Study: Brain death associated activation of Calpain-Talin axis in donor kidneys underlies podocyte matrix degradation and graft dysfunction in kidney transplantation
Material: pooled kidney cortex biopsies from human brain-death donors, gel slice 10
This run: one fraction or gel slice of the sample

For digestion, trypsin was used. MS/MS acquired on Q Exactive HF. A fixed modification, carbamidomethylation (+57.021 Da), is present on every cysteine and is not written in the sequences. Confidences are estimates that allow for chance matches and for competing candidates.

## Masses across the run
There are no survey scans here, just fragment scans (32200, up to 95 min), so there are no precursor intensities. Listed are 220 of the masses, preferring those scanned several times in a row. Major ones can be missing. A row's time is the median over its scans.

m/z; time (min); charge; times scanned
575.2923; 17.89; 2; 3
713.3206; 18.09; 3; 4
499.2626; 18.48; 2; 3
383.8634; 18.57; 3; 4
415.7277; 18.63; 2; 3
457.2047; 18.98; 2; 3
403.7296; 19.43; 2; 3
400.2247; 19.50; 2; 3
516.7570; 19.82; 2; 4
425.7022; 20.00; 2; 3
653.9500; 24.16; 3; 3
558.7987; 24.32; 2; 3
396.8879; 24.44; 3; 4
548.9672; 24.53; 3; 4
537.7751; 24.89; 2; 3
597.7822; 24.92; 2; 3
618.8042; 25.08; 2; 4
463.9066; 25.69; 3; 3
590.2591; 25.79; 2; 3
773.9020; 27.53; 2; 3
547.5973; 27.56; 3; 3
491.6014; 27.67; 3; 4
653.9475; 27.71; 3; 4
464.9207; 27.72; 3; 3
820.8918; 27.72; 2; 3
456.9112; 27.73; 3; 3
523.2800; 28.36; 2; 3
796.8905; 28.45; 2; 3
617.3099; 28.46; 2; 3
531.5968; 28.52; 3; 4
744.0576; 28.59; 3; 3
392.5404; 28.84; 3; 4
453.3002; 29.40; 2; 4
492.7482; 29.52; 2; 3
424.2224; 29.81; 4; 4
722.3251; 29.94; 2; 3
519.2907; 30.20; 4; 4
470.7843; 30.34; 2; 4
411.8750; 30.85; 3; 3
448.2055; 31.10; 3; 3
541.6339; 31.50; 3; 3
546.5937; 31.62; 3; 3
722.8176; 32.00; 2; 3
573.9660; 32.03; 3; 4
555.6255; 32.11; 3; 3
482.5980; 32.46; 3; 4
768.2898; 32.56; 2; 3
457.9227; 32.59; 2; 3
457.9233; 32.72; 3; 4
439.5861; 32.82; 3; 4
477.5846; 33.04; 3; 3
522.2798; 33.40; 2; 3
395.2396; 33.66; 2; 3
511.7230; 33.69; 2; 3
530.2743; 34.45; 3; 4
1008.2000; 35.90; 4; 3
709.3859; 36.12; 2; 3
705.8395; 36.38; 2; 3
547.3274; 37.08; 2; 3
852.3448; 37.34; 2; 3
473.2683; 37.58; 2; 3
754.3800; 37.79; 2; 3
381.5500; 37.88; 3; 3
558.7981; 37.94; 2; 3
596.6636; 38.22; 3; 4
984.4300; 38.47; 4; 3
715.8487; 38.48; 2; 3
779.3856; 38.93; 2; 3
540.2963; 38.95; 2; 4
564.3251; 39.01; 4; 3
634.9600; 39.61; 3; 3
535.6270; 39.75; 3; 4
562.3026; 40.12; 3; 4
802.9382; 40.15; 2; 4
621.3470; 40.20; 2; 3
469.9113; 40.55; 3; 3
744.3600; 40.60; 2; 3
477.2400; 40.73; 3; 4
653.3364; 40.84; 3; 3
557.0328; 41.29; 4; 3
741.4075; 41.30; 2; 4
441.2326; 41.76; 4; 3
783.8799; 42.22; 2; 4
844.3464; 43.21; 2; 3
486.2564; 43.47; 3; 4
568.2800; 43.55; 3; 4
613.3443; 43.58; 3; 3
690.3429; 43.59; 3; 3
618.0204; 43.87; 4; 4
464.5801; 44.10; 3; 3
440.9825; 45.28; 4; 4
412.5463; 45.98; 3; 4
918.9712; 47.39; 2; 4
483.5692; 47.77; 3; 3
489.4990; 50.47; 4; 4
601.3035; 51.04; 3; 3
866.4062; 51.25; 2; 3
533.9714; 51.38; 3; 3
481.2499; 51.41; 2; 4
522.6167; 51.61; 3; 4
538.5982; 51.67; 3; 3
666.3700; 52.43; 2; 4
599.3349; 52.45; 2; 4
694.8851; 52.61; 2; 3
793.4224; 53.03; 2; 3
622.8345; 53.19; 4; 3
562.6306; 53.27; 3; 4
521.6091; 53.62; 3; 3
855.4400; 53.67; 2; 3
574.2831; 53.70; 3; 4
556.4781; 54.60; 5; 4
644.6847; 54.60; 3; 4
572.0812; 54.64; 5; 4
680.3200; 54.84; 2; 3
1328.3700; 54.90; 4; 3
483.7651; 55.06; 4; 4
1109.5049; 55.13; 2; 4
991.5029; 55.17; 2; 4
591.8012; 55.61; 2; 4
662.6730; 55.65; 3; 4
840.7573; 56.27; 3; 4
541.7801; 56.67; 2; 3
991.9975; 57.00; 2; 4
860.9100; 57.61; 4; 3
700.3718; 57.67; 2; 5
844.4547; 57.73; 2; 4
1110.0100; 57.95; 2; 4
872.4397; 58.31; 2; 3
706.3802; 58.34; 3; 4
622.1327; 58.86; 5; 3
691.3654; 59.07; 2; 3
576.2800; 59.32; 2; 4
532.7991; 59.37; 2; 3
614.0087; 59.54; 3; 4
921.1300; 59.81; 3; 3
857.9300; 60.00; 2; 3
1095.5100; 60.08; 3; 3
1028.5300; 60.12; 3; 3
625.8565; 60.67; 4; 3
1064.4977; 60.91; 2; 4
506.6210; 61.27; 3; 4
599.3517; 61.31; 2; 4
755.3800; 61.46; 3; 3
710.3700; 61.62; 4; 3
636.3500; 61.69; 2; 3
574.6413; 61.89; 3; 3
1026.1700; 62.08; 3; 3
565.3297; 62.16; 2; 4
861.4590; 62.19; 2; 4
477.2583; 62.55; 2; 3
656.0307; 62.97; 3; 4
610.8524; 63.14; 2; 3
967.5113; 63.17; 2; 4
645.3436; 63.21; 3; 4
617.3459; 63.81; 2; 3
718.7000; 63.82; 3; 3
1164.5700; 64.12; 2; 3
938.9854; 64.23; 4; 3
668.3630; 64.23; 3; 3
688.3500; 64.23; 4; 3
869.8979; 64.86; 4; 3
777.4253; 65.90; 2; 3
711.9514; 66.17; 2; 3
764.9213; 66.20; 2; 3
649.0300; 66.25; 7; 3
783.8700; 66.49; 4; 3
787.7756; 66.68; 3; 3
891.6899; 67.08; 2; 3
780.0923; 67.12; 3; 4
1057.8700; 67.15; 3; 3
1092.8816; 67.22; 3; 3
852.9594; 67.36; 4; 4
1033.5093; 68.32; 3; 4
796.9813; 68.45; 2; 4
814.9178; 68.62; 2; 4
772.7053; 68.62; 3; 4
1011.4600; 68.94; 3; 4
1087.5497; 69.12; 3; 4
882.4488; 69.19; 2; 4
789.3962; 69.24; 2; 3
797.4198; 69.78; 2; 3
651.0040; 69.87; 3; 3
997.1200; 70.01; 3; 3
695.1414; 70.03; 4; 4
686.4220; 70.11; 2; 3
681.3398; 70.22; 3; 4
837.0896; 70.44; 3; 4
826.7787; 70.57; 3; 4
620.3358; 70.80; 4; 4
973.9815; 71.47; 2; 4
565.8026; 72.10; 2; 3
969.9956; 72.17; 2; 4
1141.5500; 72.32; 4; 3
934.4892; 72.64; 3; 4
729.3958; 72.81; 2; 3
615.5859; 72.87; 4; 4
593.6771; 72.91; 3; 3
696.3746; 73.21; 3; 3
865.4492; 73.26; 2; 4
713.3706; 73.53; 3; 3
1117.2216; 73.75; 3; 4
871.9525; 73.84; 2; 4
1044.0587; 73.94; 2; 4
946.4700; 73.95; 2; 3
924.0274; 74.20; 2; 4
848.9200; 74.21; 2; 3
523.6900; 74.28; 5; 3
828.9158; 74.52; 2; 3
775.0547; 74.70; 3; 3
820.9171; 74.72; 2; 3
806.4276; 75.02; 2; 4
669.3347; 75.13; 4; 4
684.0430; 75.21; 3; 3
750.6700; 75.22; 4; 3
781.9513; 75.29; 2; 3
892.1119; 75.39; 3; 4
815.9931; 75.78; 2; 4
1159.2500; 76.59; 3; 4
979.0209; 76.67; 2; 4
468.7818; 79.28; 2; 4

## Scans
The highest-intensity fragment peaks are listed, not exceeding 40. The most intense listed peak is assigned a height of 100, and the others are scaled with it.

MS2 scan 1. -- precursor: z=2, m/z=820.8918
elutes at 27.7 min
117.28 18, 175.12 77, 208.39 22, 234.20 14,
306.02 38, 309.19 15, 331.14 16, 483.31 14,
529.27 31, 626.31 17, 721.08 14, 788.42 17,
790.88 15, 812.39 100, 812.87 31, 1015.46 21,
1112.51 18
Assignments:
- 175.12: y(1)
- 626.31: y(4)
- 1112.51: y(8)
- 529.27: b(4)
- 1015.46: b(8)
- 812.39: precursor-NH3(2+)
Best candidate: RKEDEVEEWQHR
Confidence: fairly confident, 90%
Close rivals: none

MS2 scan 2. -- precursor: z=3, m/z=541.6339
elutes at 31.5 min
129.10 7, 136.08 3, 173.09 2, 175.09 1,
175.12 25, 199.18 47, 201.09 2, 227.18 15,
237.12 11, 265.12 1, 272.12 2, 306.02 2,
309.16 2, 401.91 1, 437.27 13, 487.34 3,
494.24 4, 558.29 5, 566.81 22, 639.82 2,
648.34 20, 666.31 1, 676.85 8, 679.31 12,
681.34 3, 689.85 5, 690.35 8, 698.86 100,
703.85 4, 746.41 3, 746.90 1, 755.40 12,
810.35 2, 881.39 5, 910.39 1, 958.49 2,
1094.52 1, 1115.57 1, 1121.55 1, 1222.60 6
Assignments:
- 175.12: y(1)
- 437.27: y(7)(2+)
- 566.81: y(10)(2+)
- 648.34: y(11)(2+)
- 698.86: y(12)(2+)
- 755.40: y(13)(2+)
- 227.18: b(2)
- 1115.57: y(10)-NH3
- 558.29: y(10)-NH3(2+)
- 639.82: y(11)-NH3(2+)
- 689.85: y(12)-H2O(2+)
- 690.35: y(12)-NH3(2+)
- 746.41: y(13)-H2O(2+)
- 746.90: y(13)-NH3(2+)
- 199.18: a(2)
- 237.12: int(TY-CO)
- 265.12: int(TY)
- 136.08: imm. Y
Best candidate: LITYGSDRTEALKR
Confidence: confident, 99%
Close rivals: none
Likely also present: EAAMGQGFDR, charge 2, m/z 541.24; its peaks: b(2) 201.09, b(3) 272.12, y(4) 494.24, y(6) 679.31, y(8) 881.39

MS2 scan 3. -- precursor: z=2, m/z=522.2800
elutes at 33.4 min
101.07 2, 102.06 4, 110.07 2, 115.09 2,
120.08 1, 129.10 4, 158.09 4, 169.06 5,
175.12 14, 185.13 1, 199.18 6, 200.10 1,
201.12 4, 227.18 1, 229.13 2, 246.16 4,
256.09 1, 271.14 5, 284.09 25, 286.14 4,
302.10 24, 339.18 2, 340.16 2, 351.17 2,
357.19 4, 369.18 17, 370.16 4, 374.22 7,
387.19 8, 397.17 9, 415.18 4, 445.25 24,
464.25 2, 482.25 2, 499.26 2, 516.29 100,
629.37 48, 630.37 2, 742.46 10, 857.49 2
Assignments:
- 175.12: y(1)
- 246.16: y(2)
- 374.22: y(3)
- 445.25: y(4)
- 516.29: y(5)
- 629.37: y(6)
- 742.46: y(7)
- 857.49: y(8)
- 302.10: b(3)
- 415.18: b(4)
- 158.09: y(1)-NH3
- 229.13: y(2)-NH3
- 357.19: y(3)-NH3
- 499.26: y(5)-NH3
- 169.06: b(2)-H2O
- 284.09: b(3)-H2O
- 397.17: b(4)-H2O
- 102.06: a(1)
- 387.19: a(4)
- 185.13: int(IA)
- 199.18: int(LI-CO)
- 200.10: int(AQ)
- 227.18: int(LI)
- 271.14: int(AAQ)
- 286.14: int(GDL)
- 101.07: imm. Q
Best candidate: EGDLIAAQAR
Confidence: confident, 99%
Close rivals: none

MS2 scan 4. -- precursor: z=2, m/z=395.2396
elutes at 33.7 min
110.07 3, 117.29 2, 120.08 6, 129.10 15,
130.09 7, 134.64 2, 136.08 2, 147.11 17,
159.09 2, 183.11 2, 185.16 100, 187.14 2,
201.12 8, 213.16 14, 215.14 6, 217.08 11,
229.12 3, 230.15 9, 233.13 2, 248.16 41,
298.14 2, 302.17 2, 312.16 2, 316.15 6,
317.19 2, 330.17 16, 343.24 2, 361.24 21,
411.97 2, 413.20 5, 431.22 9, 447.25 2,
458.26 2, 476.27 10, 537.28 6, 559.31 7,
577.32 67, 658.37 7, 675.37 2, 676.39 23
Assignments:
- 147.11: y(1)
- 248.16: y(2)
- 361.24: y(3)
- 476.27: y(4)
- 577.32: y(5)
- 676.39: y(6)
- 213.16: b(2)
- 129.10: y(1)-H2O
- 130.09: y(1)-NH3
- 230.15: y(2)-H2O
- 343.24: y(3)-H2O
- 458.26: y(4)-H2O
- 559.31: y(5)-H2O
- 658.37: y(6)-H2O
- 185.16: a(2)
- 183.11: int(VT-H2O)
- 187.14: int(LT-CO)
- 201.12: int(VT)
- 215.14: int(LT)
- 217.08: int(TD)
- 229.12: int(DL)
- 298.14: int(VTD-H2O)
- 312.16: int(TDL-H2O)
- 316.15: int(VTD)
- 330.17: int(TDL)
- 431.22: int(TDLT)
Best candidate: LVTDLTK
Confidence: confident, 99%
Close rivals: none

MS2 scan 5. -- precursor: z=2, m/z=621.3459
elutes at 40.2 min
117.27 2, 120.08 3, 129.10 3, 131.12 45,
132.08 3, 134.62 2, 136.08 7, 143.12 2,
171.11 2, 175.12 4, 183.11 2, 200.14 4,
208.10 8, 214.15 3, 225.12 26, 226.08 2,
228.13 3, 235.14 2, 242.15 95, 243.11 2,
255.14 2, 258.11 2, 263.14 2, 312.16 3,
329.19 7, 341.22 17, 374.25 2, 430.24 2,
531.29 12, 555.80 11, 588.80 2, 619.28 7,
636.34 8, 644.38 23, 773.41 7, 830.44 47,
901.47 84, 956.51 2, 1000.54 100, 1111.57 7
Assignments:
- 175.12: y(1)
- 329.19: y(3)
- 430.24: y(4)
- 531.29: y(5)
- 644.38: y(6)
- 773.41: y(7)
- 830.44: y(8)
- 901.47: y(9)
- 1000.54: y(10)
- 242.15: b(2)
- 341.22: b(3)
- 255.14: y(2)-NH3
- 312.16: y(3)-NH3
- 1111.57: y(11)-NH3
- 555.80: y(11)-H2O(2+)
- 225.12: b(2)-NH3
- 214.15: a(2)
- 143.12: int(VA-CO)
- 171.11: int(VA)
- 200.14: int(QV-CO)
- 228.13: int(QV)
- 258.11: int(AGE)
Best candidate: LQVAGEITTGPR
Confidence: confident, 99%
Close rivals: none

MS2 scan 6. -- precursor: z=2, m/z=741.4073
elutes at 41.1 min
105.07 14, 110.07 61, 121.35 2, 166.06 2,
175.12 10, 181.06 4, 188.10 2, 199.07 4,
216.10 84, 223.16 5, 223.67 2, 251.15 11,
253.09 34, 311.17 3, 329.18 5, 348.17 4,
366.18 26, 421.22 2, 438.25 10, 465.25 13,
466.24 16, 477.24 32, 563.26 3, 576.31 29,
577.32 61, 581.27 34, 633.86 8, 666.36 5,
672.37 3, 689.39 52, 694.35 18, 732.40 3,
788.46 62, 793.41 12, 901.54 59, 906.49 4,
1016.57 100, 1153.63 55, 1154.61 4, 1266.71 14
Assignments:
- 175.12: y(1)
- 477.24: y(5)
- 576.31: y(6)
- 689.39: y(7)
- 788.46: y(8)
- 901.54: y(9)
- 1016.57: y(10)
- 1153.63: y(11)
- 577.32: y(11)(2+)
- 1266.71: y(12)
- 633.86: y(12)(2+)
- 216.10: b(2)
- 329.18: b(3)
- 466.24: b(4)
- 581.27: b(5)
- 694.35: b(6)
- 793.41: b(7)
- 672.37: y(7)-NH3
- 199.07: b(2)-NH3
- 311.17: b(3)-H2O
- 563.26: b(5)-H2O
- 188.10: a(2)
- 438.25: a(4)
- 666.36: a(6)
- 732.40: precursor-H2O(2+)
- 223.16: int(IH-CO)
- 251.15: int(IH)
- 253.09: int(HD)
- 366.18: int(IHD)
- 465.25: int(HDIV)
- 110.07: imm. H
Best candidate: SQIHDIVLVGGSTR
Confidence: confident, 99%
Close rivals: none

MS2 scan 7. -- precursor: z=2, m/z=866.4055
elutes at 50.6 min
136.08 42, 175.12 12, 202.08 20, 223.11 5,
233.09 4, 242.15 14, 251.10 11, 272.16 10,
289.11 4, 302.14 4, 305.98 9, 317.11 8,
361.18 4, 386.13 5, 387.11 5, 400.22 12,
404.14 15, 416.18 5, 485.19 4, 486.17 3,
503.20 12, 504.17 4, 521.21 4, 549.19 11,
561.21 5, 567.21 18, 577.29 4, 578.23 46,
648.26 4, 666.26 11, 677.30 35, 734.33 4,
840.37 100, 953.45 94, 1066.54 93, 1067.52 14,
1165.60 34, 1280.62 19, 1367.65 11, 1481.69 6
Assignments:
- 175.12: y(1)
- 361.18: y(3)
- 521.21: y(4)
- 578.23: y(5)
- 677.30: y(6)
- 840.37: y(7)
- 953.45: y(8)
- 1066.54: y(9)
- 1165.60: y(10)
- 1280.62: y(11)
- 1367.65: y(12)
- 1481.69: y(13)
- 251.10: b(2)
- 567.21: b(5)
- 666.26: b(6)
- 503.20: y(4)-H2O
- 561.21: y(5)-NH3
- 233.09: b(2)-H2O
- 549.19: b(5)-H2O
- 648.26: b(6)-H2O
- 223.11: a(2)
- 202.08: int(SN)
- 289.11: int(SNS)
- 302.14: int(SDV)
- 404.14: int(SNSD)
- 416.18: int(NSDV)
- 136.08: imm. Y
Best candidate: YSNSDVIIYVGCGER
Confidence: confident, 99%
Close rivals: none

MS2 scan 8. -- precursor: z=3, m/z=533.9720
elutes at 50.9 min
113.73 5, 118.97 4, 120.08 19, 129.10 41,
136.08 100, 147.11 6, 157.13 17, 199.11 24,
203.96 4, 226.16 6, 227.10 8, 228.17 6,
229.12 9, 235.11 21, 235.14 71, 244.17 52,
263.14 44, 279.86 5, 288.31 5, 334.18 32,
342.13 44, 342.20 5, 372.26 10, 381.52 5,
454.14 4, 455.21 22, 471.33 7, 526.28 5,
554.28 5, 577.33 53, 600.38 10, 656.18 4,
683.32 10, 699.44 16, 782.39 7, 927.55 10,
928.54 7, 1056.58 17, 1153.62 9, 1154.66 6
Assignments:
- 147.11: y(1)
- 244.17: y(2)
- 372.26: y(3)
- 471.33: y(4)
- 600.38: y(5)
- 699.44: y(6)
- 927.55: y(8)
- 1056.58: y(9)
- 577.33: y(10)(2+)
- 263.14: b(2)
- 334.18: b(3)
- 129.10: y(1)-H2O
- 226.16: y(2)-H2O
- 235.14: a(2)
- 199.11: int(PE-CO)
- 227.10: int(PE)
- 228.17: int(VK)
- 229.12: int(DL)
- 235.11: int(YA)
- 342.13: int(PED)
- 455.21: int(LPED)
- 554.28: int(PEDLV)
- 683.32: int(PEDLVE)
- 136.08: imm. Y
Best candidate: VYALPEDLVEVKPK
Confidence: confident, 99%
Close rivals: none

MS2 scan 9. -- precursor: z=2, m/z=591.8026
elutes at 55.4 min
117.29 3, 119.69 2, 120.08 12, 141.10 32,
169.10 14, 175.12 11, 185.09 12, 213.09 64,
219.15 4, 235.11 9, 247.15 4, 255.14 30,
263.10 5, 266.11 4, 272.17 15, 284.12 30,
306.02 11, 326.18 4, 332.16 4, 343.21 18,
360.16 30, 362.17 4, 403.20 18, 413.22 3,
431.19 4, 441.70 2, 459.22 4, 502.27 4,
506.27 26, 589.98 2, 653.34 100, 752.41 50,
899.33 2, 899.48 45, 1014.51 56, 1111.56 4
Assignments:
- 175.12: y(1)
- 272.17: y(2)
- 343.21: y(3)
- 506.27: y(4)
- 653.34: y(5)
- 752.41: y(6)
- 899.48: y(7)
- 1014.51: y(8)
- 1111.56: y(9)
- 169.10: b(2)
- 284.12: b(3)
- 255.14: y(2)-NH3
- 326.18: y(3)-NH3
- 266.11: b(3)-H2O
- 141.10: a(2)
- 185.09: int(PD-CO)
- 213.09: int(PD)
- 219.15: int(FV-CO)
- 235.11: int(YA)
- 247.15: int(FV)
- 263.10: int(DF)
- 332.16: int(YAP)
- 360.16: int(PDF)
- 120.08: imm. F
Best candidate: APDFVFYAPR
Confidence: confident, 99%
Close rivals: none

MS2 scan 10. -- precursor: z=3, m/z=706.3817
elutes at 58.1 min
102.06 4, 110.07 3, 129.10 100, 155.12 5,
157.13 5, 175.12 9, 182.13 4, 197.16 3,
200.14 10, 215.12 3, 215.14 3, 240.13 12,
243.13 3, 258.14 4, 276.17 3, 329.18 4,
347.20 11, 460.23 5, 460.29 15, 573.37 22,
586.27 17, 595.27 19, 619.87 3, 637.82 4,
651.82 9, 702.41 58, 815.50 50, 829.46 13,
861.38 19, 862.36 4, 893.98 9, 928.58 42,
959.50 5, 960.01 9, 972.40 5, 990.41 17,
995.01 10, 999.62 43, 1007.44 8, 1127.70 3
Assignments:
- 175.12: y(1)
- 276.17: y(2)
- 347.20: y(3)
- 460.29: y(4)
- 573.37: y(5)
- 702.41: y(6)
- 815.50: y(7)
- 928.58: y(8)
- 999.62: y(9)
- 829.46: y(16)(2+)
- 893.98: y(17)(2+)
- 959.50: y(18)(2+)
- 995.01: y(19)(2+)
- 200.14: b(2)
- 460.23: b(4)
- 861.38: b(9)
- 990.41: b(10)
- 595.27: b(12)(2+)
- 651.82: b(13)(2+)
- 619.87: y(11)-H2O(2+)
- 182.13: b(2)-H2O
- 972.40: b(10)-H2O
- 586.27: b(12)-H2O(2+)
- 215.14: int(IE-CO)
- 240.13: int(EK-H2O)
- 243.13: int(IE)
- 258.14: int(EK)
- 329.18: int(EKA)
- 102.06: imm. E
- 960.01: y(18)(2+) isotope
Best candidate: KAMEGAGTDEKALIEILATR
Confidence: confident, 99%
Close rivals: none

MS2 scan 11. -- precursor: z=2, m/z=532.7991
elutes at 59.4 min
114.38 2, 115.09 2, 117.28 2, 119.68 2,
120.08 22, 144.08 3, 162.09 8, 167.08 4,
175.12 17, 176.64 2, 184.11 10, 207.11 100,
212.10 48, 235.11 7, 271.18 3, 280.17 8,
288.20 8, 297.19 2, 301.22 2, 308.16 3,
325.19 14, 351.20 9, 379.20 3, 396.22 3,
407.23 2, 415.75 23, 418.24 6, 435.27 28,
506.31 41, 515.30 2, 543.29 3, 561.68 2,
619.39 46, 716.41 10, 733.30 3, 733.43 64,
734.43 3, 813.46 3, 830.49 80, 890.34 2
Assignments:
- 175.12: y(1)
- 288.20: y(2)
- 435.27: y(3)
- 506.31: y(4)
- 619.39: y(5)
- 733.43: y(6)
- 830.49: y(7)
- 415.75: y(7)(2+)
- 235.11: b(2)
- 271.18: y(2)-NH3
- 418.24: y(3)-NH3
- 716.41: y(6)-NH3
- 813.46: y(7)-NH3
- 407.23: y(7)-NH3(2+)
- 207.11: a(2)
- 184.11: int(PN-CO)
- 212.10: int(PN)
- 325.19: int(PNL)
- 396.22: int(PNLA)
- 543.29: int(PNLAF)
- 120.08: imm. F
Best candidate: SFPNLAFIR
Confidence: confident, 99%
Close rivals: none

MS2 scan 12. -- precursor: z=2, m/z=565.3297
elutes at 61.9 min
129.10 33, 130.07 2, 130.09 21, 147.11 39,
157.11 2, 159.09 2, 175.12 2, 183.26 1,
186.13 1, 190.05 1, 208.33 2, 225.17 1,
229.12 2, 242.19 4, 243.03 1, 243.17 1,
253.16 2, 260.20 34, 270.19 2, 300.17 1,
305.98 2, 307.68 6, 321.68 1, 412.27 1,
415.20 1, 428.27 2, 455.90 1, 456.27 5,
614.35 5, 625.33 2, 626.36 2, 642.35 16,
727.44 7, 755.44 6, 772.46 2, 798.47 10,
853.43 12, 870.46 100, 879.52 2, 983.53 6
Assignments:
- 147.11: y(1)
- 260.20: y(2)
- 270.19: b(2)
- 456.27: b(3)
- 642.35: b(4)
- 321.68: b(4)(2+)
- 755.44: b(5)
- 870.46: b(6)
- 983.53: b(7)
- 129.10: y(1)-H2O
- 130.09: y(1)-NH3
- 242.19: y(2)-H2O
- 243.17: y(2)-NH3
- 253.16: b(2)-NH3
- 625.33: b(4)-NH3
- 853.43: b(6)-NH3
- 428.27: a(3)
- 614.35: a(4)
- 727.44: a(5)
- 229.12: int(LD)
- 300.17: int(LW)
- 415.20: int(WLD)
- 159.09: imm. W
Best candidate: RLWWLDLK
Confidence: confident, 99%
Close rivals: none

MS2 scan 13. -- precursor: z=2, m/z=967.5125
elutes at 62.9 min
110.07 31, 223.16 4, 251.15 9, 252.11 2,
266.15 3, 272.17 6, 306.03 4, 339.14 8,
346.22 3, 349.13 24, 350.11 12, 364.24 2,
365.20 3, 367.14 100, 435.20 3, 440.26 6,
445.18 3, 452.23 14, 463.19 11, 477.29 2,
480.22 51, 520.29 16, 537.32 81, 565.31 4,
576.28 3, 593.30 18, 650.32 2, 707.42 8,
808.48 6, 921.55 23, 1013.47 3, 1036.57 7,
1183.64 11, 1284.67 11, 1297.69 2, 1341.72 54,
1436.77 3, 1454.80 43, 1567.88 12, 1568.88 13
Assignments:
- 272.17: y(2)
- 440.26: y(4)
- 537.32: y(5)
- 707.42: y(7)
- 808.48: y(8)
- 921.55: y(9)
- 1036.57: y(10)
- 1183.64: y(11)
- 1341.72: y(13)
- 1454.80: y(14)
- 1567.88: y(15)
- 367.14: b(3)
- 480.22: b(4)
- 593.30: b(5)
- 650.32: b(6)
- 1013.47: b(9)
- 520.29: y(5)-NH3
- 349.13: b(3)-H2O
- 350.11: b(3)-NH3
- 463.19: b(4)-NH3
- 576.28: b(5)-NH3
- 339.14: a(3)
- 452.23: a(4)
- 565.31: a(5)
- 223.16: int(HL-CO)
- 251.15: int(HL)
- 252.11: int(NH)
- 266.15: int(PPA)
- 364.24: int(HLL)
- 365.20: int(NHL)
- 110.07: imm. H
- 1568.88: y(15) isotope
Best candidate: DNHLLGTFDLTGIPPAPR
Confidence: confident, 99%
Close rivals: none

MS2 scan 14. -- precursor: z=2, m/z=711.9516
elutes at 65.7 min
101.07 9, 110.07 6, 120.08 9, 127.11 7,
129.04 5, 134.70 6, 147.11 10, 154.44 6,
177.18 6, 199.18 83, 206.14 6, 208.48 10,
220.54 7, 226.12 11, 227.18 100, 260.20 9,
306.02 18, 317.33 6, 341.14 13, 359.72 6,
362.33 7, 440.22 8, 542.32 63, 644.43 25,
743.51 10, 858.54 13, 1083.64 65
Assignments:
- 147.11: y(1)
- 260.20: y(2)
- 644.43: y(6)
- 743.51: y(7)
- 858.54: y(8)
- 1083.64: y(10)
- 542.32: y(10)(2+)
- 227.18: b(2)
- 199.18: a(2)
- 226.12: int(PQ)
- 341.14: int(PQD)
- 440.22: int(PQDV)
- 101.07: imm. Q
Best candidate: IIIPQDVGLTILK
Confidence: confident, 99%
Close rivals: none

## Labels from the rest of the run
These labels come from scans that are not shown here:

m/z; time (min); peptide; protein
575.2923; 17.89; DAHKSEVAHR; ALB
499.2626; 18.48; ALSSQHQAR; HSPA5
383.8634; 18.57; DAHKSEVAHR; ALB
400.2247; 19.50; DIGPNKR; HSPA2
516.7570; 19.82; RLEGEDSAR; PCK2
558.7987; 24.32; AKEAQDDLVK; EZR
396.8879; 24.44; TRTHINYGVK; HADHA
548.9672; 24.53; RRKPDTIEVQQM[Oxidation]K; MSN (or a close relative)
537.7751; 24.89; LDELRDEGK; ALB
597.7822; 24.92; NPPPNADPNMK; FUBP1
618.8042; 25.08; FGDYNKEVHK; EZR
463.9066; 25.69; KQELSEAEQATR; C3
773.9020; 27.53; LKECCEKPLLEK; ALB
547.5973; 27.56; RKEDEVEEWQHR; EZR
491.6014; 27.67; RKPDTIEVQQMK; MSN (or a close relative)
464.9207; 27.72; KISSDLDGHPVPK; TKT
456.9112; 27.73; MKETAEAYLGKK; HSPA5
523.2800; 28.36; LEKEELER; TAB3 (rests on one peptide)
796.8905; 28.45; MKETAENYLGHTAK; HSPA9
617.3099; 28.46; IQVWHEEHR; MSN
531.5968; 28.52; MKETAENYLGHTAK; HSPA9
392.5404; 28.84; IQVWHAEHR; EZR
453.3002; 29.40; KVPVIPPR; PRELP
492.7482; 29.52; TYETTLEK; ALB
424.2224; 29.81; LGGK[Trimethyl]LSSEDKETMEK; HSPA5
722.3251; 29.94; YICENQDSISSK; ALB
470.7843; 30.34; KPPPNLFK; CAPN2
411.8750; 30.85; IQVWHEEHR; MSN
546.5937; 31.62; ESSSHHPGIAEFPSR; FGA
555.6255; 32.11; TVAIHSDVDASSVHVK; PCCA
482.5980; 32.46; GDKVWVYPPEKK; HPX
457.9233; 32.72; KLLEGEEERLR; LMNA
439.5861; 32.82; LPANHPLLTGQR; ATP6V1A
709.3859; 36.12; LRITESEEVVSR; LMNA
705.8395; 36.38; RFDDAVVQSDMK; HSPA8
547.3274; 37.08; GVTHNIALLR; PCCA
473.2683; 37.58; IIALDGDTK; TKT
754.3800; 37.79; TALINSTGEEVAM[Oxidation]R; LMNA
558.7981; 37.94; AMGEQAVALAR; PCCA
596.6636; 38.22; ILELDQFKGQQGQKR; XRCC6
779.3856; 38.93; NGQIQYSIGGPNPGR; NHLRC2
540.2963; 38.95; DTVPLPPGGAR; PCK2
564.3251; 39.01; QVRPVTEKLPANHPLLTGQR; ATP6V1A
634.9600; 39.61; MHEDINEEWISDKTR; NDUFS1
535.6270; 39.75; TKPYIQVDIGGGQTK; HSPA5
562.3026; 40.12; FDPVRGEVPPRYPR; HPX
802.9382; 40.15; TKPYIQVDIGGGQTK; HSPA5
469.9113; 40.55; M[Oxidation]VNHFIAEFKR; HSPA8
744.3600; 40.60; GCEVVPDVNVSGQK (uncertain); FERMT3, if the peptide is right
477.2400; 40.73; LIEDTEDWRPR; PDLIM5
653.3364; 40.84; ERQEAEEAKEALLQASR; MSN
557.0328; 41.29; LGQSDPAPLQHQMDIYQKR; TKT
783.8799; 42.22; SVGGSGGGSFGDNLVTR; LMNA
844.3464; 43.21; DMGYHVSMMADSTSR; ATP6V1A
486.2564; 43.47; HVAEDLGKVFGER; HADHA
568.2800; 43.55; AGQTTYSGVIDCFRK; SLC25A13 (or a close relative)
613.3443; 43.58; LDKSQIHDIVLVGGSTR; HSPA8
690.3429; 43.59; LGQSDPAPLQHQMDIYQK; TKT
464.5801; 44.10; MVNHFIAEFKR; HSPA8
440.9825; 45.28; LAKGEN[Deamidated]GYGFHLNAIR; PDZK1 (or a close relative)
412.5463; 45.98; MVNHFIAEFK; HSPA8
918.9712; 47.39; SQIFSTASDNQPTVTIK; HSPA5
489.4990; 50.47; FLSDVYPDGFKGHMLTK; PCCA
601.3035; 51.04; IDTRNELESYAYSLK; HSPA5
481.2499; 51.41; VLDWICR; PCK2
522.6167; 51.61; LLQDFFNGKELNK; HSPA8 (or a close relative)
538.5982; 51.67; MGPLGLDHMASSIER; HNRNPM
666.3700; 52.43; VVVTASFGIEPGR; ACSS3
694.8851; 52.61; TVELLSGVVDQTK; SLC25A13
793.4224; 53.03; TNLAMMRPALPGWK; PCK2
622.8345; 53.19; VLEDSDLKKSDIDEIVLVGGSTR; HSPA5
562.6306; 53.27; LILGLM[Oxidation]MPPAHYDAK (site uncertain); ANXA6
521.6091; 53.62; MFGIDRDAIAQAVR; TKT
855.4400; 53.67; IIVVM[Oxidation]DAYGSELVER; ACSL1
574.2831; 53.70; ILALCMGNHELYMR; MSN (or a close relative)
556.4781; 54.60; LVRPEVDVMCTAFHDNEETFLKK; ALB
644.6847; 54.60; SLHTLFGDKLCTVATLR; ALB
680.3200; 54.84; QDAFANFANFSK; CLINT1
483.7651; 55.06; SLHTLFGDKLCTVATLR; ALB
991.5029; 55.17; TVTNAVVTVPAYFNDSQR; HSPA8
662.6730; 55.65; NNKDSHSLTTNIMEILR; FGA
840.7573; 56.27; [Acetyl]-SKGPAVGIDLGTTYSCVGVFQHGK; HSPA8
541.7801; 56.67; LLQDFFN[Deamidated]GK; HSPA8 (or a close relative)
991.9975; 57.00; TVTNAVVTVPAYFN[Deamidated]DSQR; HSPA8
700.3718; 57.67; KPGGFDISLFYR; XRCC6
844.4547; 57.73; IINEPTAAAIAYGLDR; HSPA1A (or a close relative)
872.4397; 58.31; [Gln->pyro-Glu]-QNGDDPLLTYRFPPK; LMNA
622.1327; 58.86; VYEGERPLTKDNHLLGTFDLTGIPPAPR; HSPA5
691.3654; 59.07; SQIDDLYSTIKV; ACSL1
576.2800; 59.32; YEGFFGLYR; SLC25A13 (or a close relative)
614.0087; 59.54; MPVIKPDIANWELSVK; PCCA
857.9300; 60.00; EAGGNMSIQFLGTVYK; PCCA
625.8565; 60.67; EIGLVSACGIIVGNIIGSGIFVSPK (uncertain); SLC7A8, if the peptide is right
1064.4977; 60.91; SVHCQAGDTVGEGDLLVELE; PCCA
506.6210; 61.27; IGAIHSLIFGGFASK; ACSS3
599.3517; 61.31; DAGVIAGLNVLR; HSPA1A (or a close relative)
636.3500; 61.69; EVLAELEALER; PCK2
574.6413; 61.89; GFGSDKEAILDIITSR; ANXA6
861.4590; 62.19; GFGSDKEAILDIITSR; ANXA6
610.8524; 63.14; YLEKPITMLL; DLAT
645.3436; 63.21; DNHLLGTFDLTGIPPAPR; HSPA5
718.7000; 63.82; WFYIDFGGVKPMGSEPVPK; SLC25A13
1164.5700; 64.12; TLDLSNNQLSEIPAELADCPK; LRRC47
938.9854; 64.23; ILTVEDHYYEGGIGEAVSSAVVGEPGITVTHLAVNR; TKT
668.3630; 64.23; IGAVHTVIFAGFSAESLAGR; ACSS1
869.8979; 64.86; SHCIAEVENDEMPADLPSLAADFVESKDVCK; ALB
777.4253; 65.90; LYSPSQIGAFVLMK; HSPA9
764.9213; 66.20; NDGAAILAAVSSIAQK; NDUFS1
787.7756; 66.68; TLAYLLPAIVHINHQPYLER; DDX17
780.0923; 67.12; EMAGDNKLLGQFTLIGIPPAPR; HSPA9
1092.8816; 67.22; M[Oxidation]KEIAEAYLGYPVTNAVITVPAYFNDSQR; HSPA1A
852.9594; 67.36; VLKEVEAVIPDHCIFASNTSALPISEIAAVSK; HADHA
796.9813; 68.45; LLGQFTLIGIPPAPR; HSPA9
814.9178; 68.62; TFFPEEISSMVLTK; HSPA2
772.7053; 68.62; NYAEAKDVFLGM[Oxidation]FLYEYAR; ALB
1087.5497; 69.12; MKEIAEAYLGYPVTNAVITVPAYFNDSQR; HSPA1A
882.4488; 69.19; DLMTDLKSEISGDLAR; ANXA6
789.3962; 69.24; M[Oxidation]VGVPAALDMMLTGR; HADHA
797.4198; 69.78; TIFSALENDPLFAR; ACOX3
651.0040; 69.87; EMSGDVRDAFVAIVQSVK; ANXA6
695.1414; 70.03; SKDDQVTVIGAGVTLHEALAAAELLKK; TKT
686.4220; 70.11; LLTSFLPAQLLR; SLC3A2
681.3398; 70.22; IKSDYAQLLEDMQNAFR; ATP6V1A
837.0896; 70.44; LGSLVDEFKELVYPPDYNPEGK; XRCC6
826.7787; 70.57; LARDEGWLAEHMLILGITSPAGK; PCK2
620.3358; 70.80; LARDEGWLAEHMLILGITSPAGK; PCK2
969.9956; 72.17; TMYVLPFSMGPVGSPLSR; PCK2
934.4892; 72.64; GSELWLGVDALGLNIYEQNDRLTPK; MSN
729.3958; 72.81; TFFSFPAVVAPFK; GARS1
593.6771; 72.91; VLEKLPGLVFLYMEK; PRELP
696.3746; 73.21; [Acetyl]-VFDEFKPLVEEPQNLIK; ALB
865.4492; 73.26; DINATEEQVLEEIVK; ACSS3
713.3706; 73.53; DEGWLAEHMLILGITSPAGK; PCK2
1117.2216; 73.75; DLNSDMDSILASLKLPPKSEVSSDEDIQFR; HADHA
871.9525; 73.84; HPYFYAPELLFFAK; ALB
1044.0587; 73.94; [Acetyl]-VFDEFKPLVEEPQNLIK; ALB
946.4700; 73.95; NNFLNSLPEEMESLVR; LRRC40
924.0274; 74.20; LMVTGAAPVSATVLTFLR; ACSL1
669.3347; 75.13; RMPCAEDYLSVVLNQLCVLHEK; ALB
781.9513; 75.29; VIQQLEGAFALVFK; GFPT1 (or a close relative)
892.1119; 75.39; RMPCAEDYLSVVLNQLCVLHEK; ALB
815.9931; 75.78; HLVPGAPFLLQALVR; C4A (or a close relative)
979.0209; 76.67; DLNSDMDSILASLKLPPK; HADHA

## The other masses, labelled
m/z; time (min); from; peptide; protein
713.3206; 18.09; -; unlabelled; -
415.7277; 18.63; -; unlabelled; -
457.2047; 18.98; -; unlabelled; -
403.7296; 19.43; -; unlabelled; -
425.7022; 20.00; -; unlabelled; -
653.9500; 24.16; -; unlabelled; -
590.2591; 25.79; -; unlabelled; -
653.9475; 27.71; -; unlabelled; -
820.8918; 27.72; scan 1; RKEDEVEEWQHR; EZR
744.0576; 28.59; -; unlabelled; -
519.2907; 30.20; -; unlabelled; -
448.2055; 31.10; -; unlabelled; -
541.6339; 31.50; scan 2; LITYGSDRTEALKR; PCCA
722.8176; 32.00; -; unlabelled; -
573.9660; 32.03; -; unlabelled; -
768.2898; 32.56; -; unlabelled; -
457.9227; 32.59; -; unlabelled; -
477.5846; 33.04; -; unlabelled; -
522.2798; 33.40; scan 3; EGDLIAAQAR; LMNA
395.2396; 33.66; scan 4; LVTDLTK; ALB
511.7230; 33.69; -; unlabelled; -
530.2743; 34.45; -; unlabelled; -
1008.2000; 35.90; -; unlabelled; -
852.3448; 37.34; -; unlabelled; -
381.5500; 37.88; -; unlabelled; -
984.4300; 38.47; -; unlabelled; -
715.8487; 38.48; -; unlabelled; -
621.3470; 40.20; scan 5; LQVAGEITTGPR; SLC25A13 (or a close relative)
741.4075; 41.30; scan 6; SQIHDIVLVGGSTR; HSPA8
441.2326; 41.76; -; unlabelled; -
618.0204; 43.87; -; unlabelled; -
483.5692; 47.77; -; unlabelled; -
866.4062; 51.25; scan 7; YSNSDVIIYVGCGER; ATP6V1A
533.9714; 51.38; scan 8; VYALPEDLVEVKPK; PLS3
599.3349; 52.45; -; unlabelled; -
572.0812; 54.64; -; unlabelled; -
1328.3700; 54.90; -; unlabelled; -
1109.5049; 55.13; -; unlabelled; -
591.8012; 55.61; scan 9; APDFVFYAPR; MSN (or a close relative)
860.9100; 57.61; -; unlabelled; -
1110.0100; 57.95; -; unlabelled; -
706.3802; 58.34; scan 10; KAMEGAGTDEKALIEILATR; ANXA6
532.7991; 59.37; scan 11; SFPNLAFIR; PRELP
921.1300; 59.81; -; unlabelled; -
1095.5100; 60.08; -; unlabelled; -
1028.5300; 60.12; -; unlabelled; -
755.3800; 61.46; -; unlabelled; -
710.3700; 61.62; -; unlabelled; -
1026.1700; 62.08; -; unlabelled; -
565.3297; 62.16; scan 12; RLWWLDLK; HPX
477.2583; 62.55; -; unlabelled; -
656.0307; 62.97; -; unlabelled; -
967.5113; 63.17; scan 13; DNHLLGTFDLTGIPPAPR; HSPA5
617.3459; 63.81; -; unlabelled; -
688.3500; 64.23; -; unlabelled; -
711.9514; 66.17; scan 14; IIIPQDVGLTILK; HSPA12A
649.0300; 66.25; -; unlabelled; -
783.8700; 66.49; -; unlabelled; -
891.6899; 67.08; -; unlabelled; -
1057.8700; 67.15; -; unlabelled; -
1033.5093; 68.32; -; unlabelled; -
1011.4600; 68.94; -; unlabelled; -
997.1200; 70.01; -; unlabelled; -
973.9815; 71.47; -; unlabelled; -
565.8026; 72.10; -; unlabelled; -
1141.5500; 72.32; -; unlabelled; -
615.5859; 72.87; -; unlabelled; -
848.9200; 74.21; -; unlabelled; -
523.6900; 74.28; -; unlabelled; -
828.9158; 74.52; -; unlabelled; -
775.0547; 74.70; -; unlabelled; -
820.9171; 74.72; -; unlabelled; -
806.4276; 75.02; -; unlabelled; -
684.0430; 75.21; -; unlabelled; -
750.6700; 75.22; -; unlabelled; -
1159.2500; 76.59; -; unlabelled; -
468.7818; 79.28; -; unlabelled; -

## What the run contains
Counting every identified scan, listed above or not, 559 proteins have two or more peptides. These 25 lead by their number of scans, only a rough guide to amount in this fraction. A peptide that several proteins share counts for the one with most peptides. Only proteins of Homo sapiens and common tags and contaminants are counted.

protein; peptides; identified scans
Albumin (ALB, P02768); 77; 346
Moesin (MSN, P26038); 85; 280
Endoplasmic reticulum chaperone BiP (HSPA5, P11021); 63; 204
Heat shock cognate 71 kDa protein (HSPA8, P11142); 57; 187
Stress-70 protein, mitochondrial (HSPA9, P38646); 65; 178
Trifunctional enzyme subunit alpha, mitochondrial (HADHA, P40939); 66; 163
Prelamin-A/C (LMNA, P02545); 81; 155
Annexin A6 (ANXA6, P08133); 65; 150
Propionyl-CoA carboxylase alpha chain, mitochondrial (PCCA, P05165); 55; 126
Phosphoenolpyruvate carboxykinase [GTP], mitochondrial (PCK2, Q16822); 47; 124
Long-chain-fatty-acid--CoA ligase 1 (ACSL1, P33121); 52; 119
V-type proton ATPase catalytic subunit A (ATP6V1A, P38606); 43; 114
Heat shock 70 kDa protein 1A (HSPA1A, P0DMV8); 48; 113
Ezrin (EZR, P15311); 54; 109
NADH-ubiquinone oxidoreductase 75 kDa subunit, mitochondrial (NDUFS1, P28331); 47; 101
Transketolase (TKT, P29401); 44; 100
Fibrinogen alpha chain (FGA, P02671); 42; 74
Heterogeneous nuclear ribonucleoprotein M (HNRNPM, P52272); 48; 72
X-ray repair cross-complementing protein 6 (XRCC6, P12956); 38; 71
Caldesmon (CALD1, Q05682); 51; 70
Heat shock protein 75 kDa, mitochondrial (TRAP1, Q12931); 42; 62
Electrogenic aspartate/glutamate antiporter SLC25A13, mitochondrial (SLC25A13, Q9UJS0); 37; 62
Na(+)/H(+) exchange regulatory cofactor NHE-RF3 (PDZK1, Q5T2W1); 35; 62
Succinate dehydrogenase [ubiquinone] flavoprotein subunit, mitochondrial (SDHA, P31040); 30; 62
Protein disulfide-isomerase A4 (PDIA4, P13667); 42; 61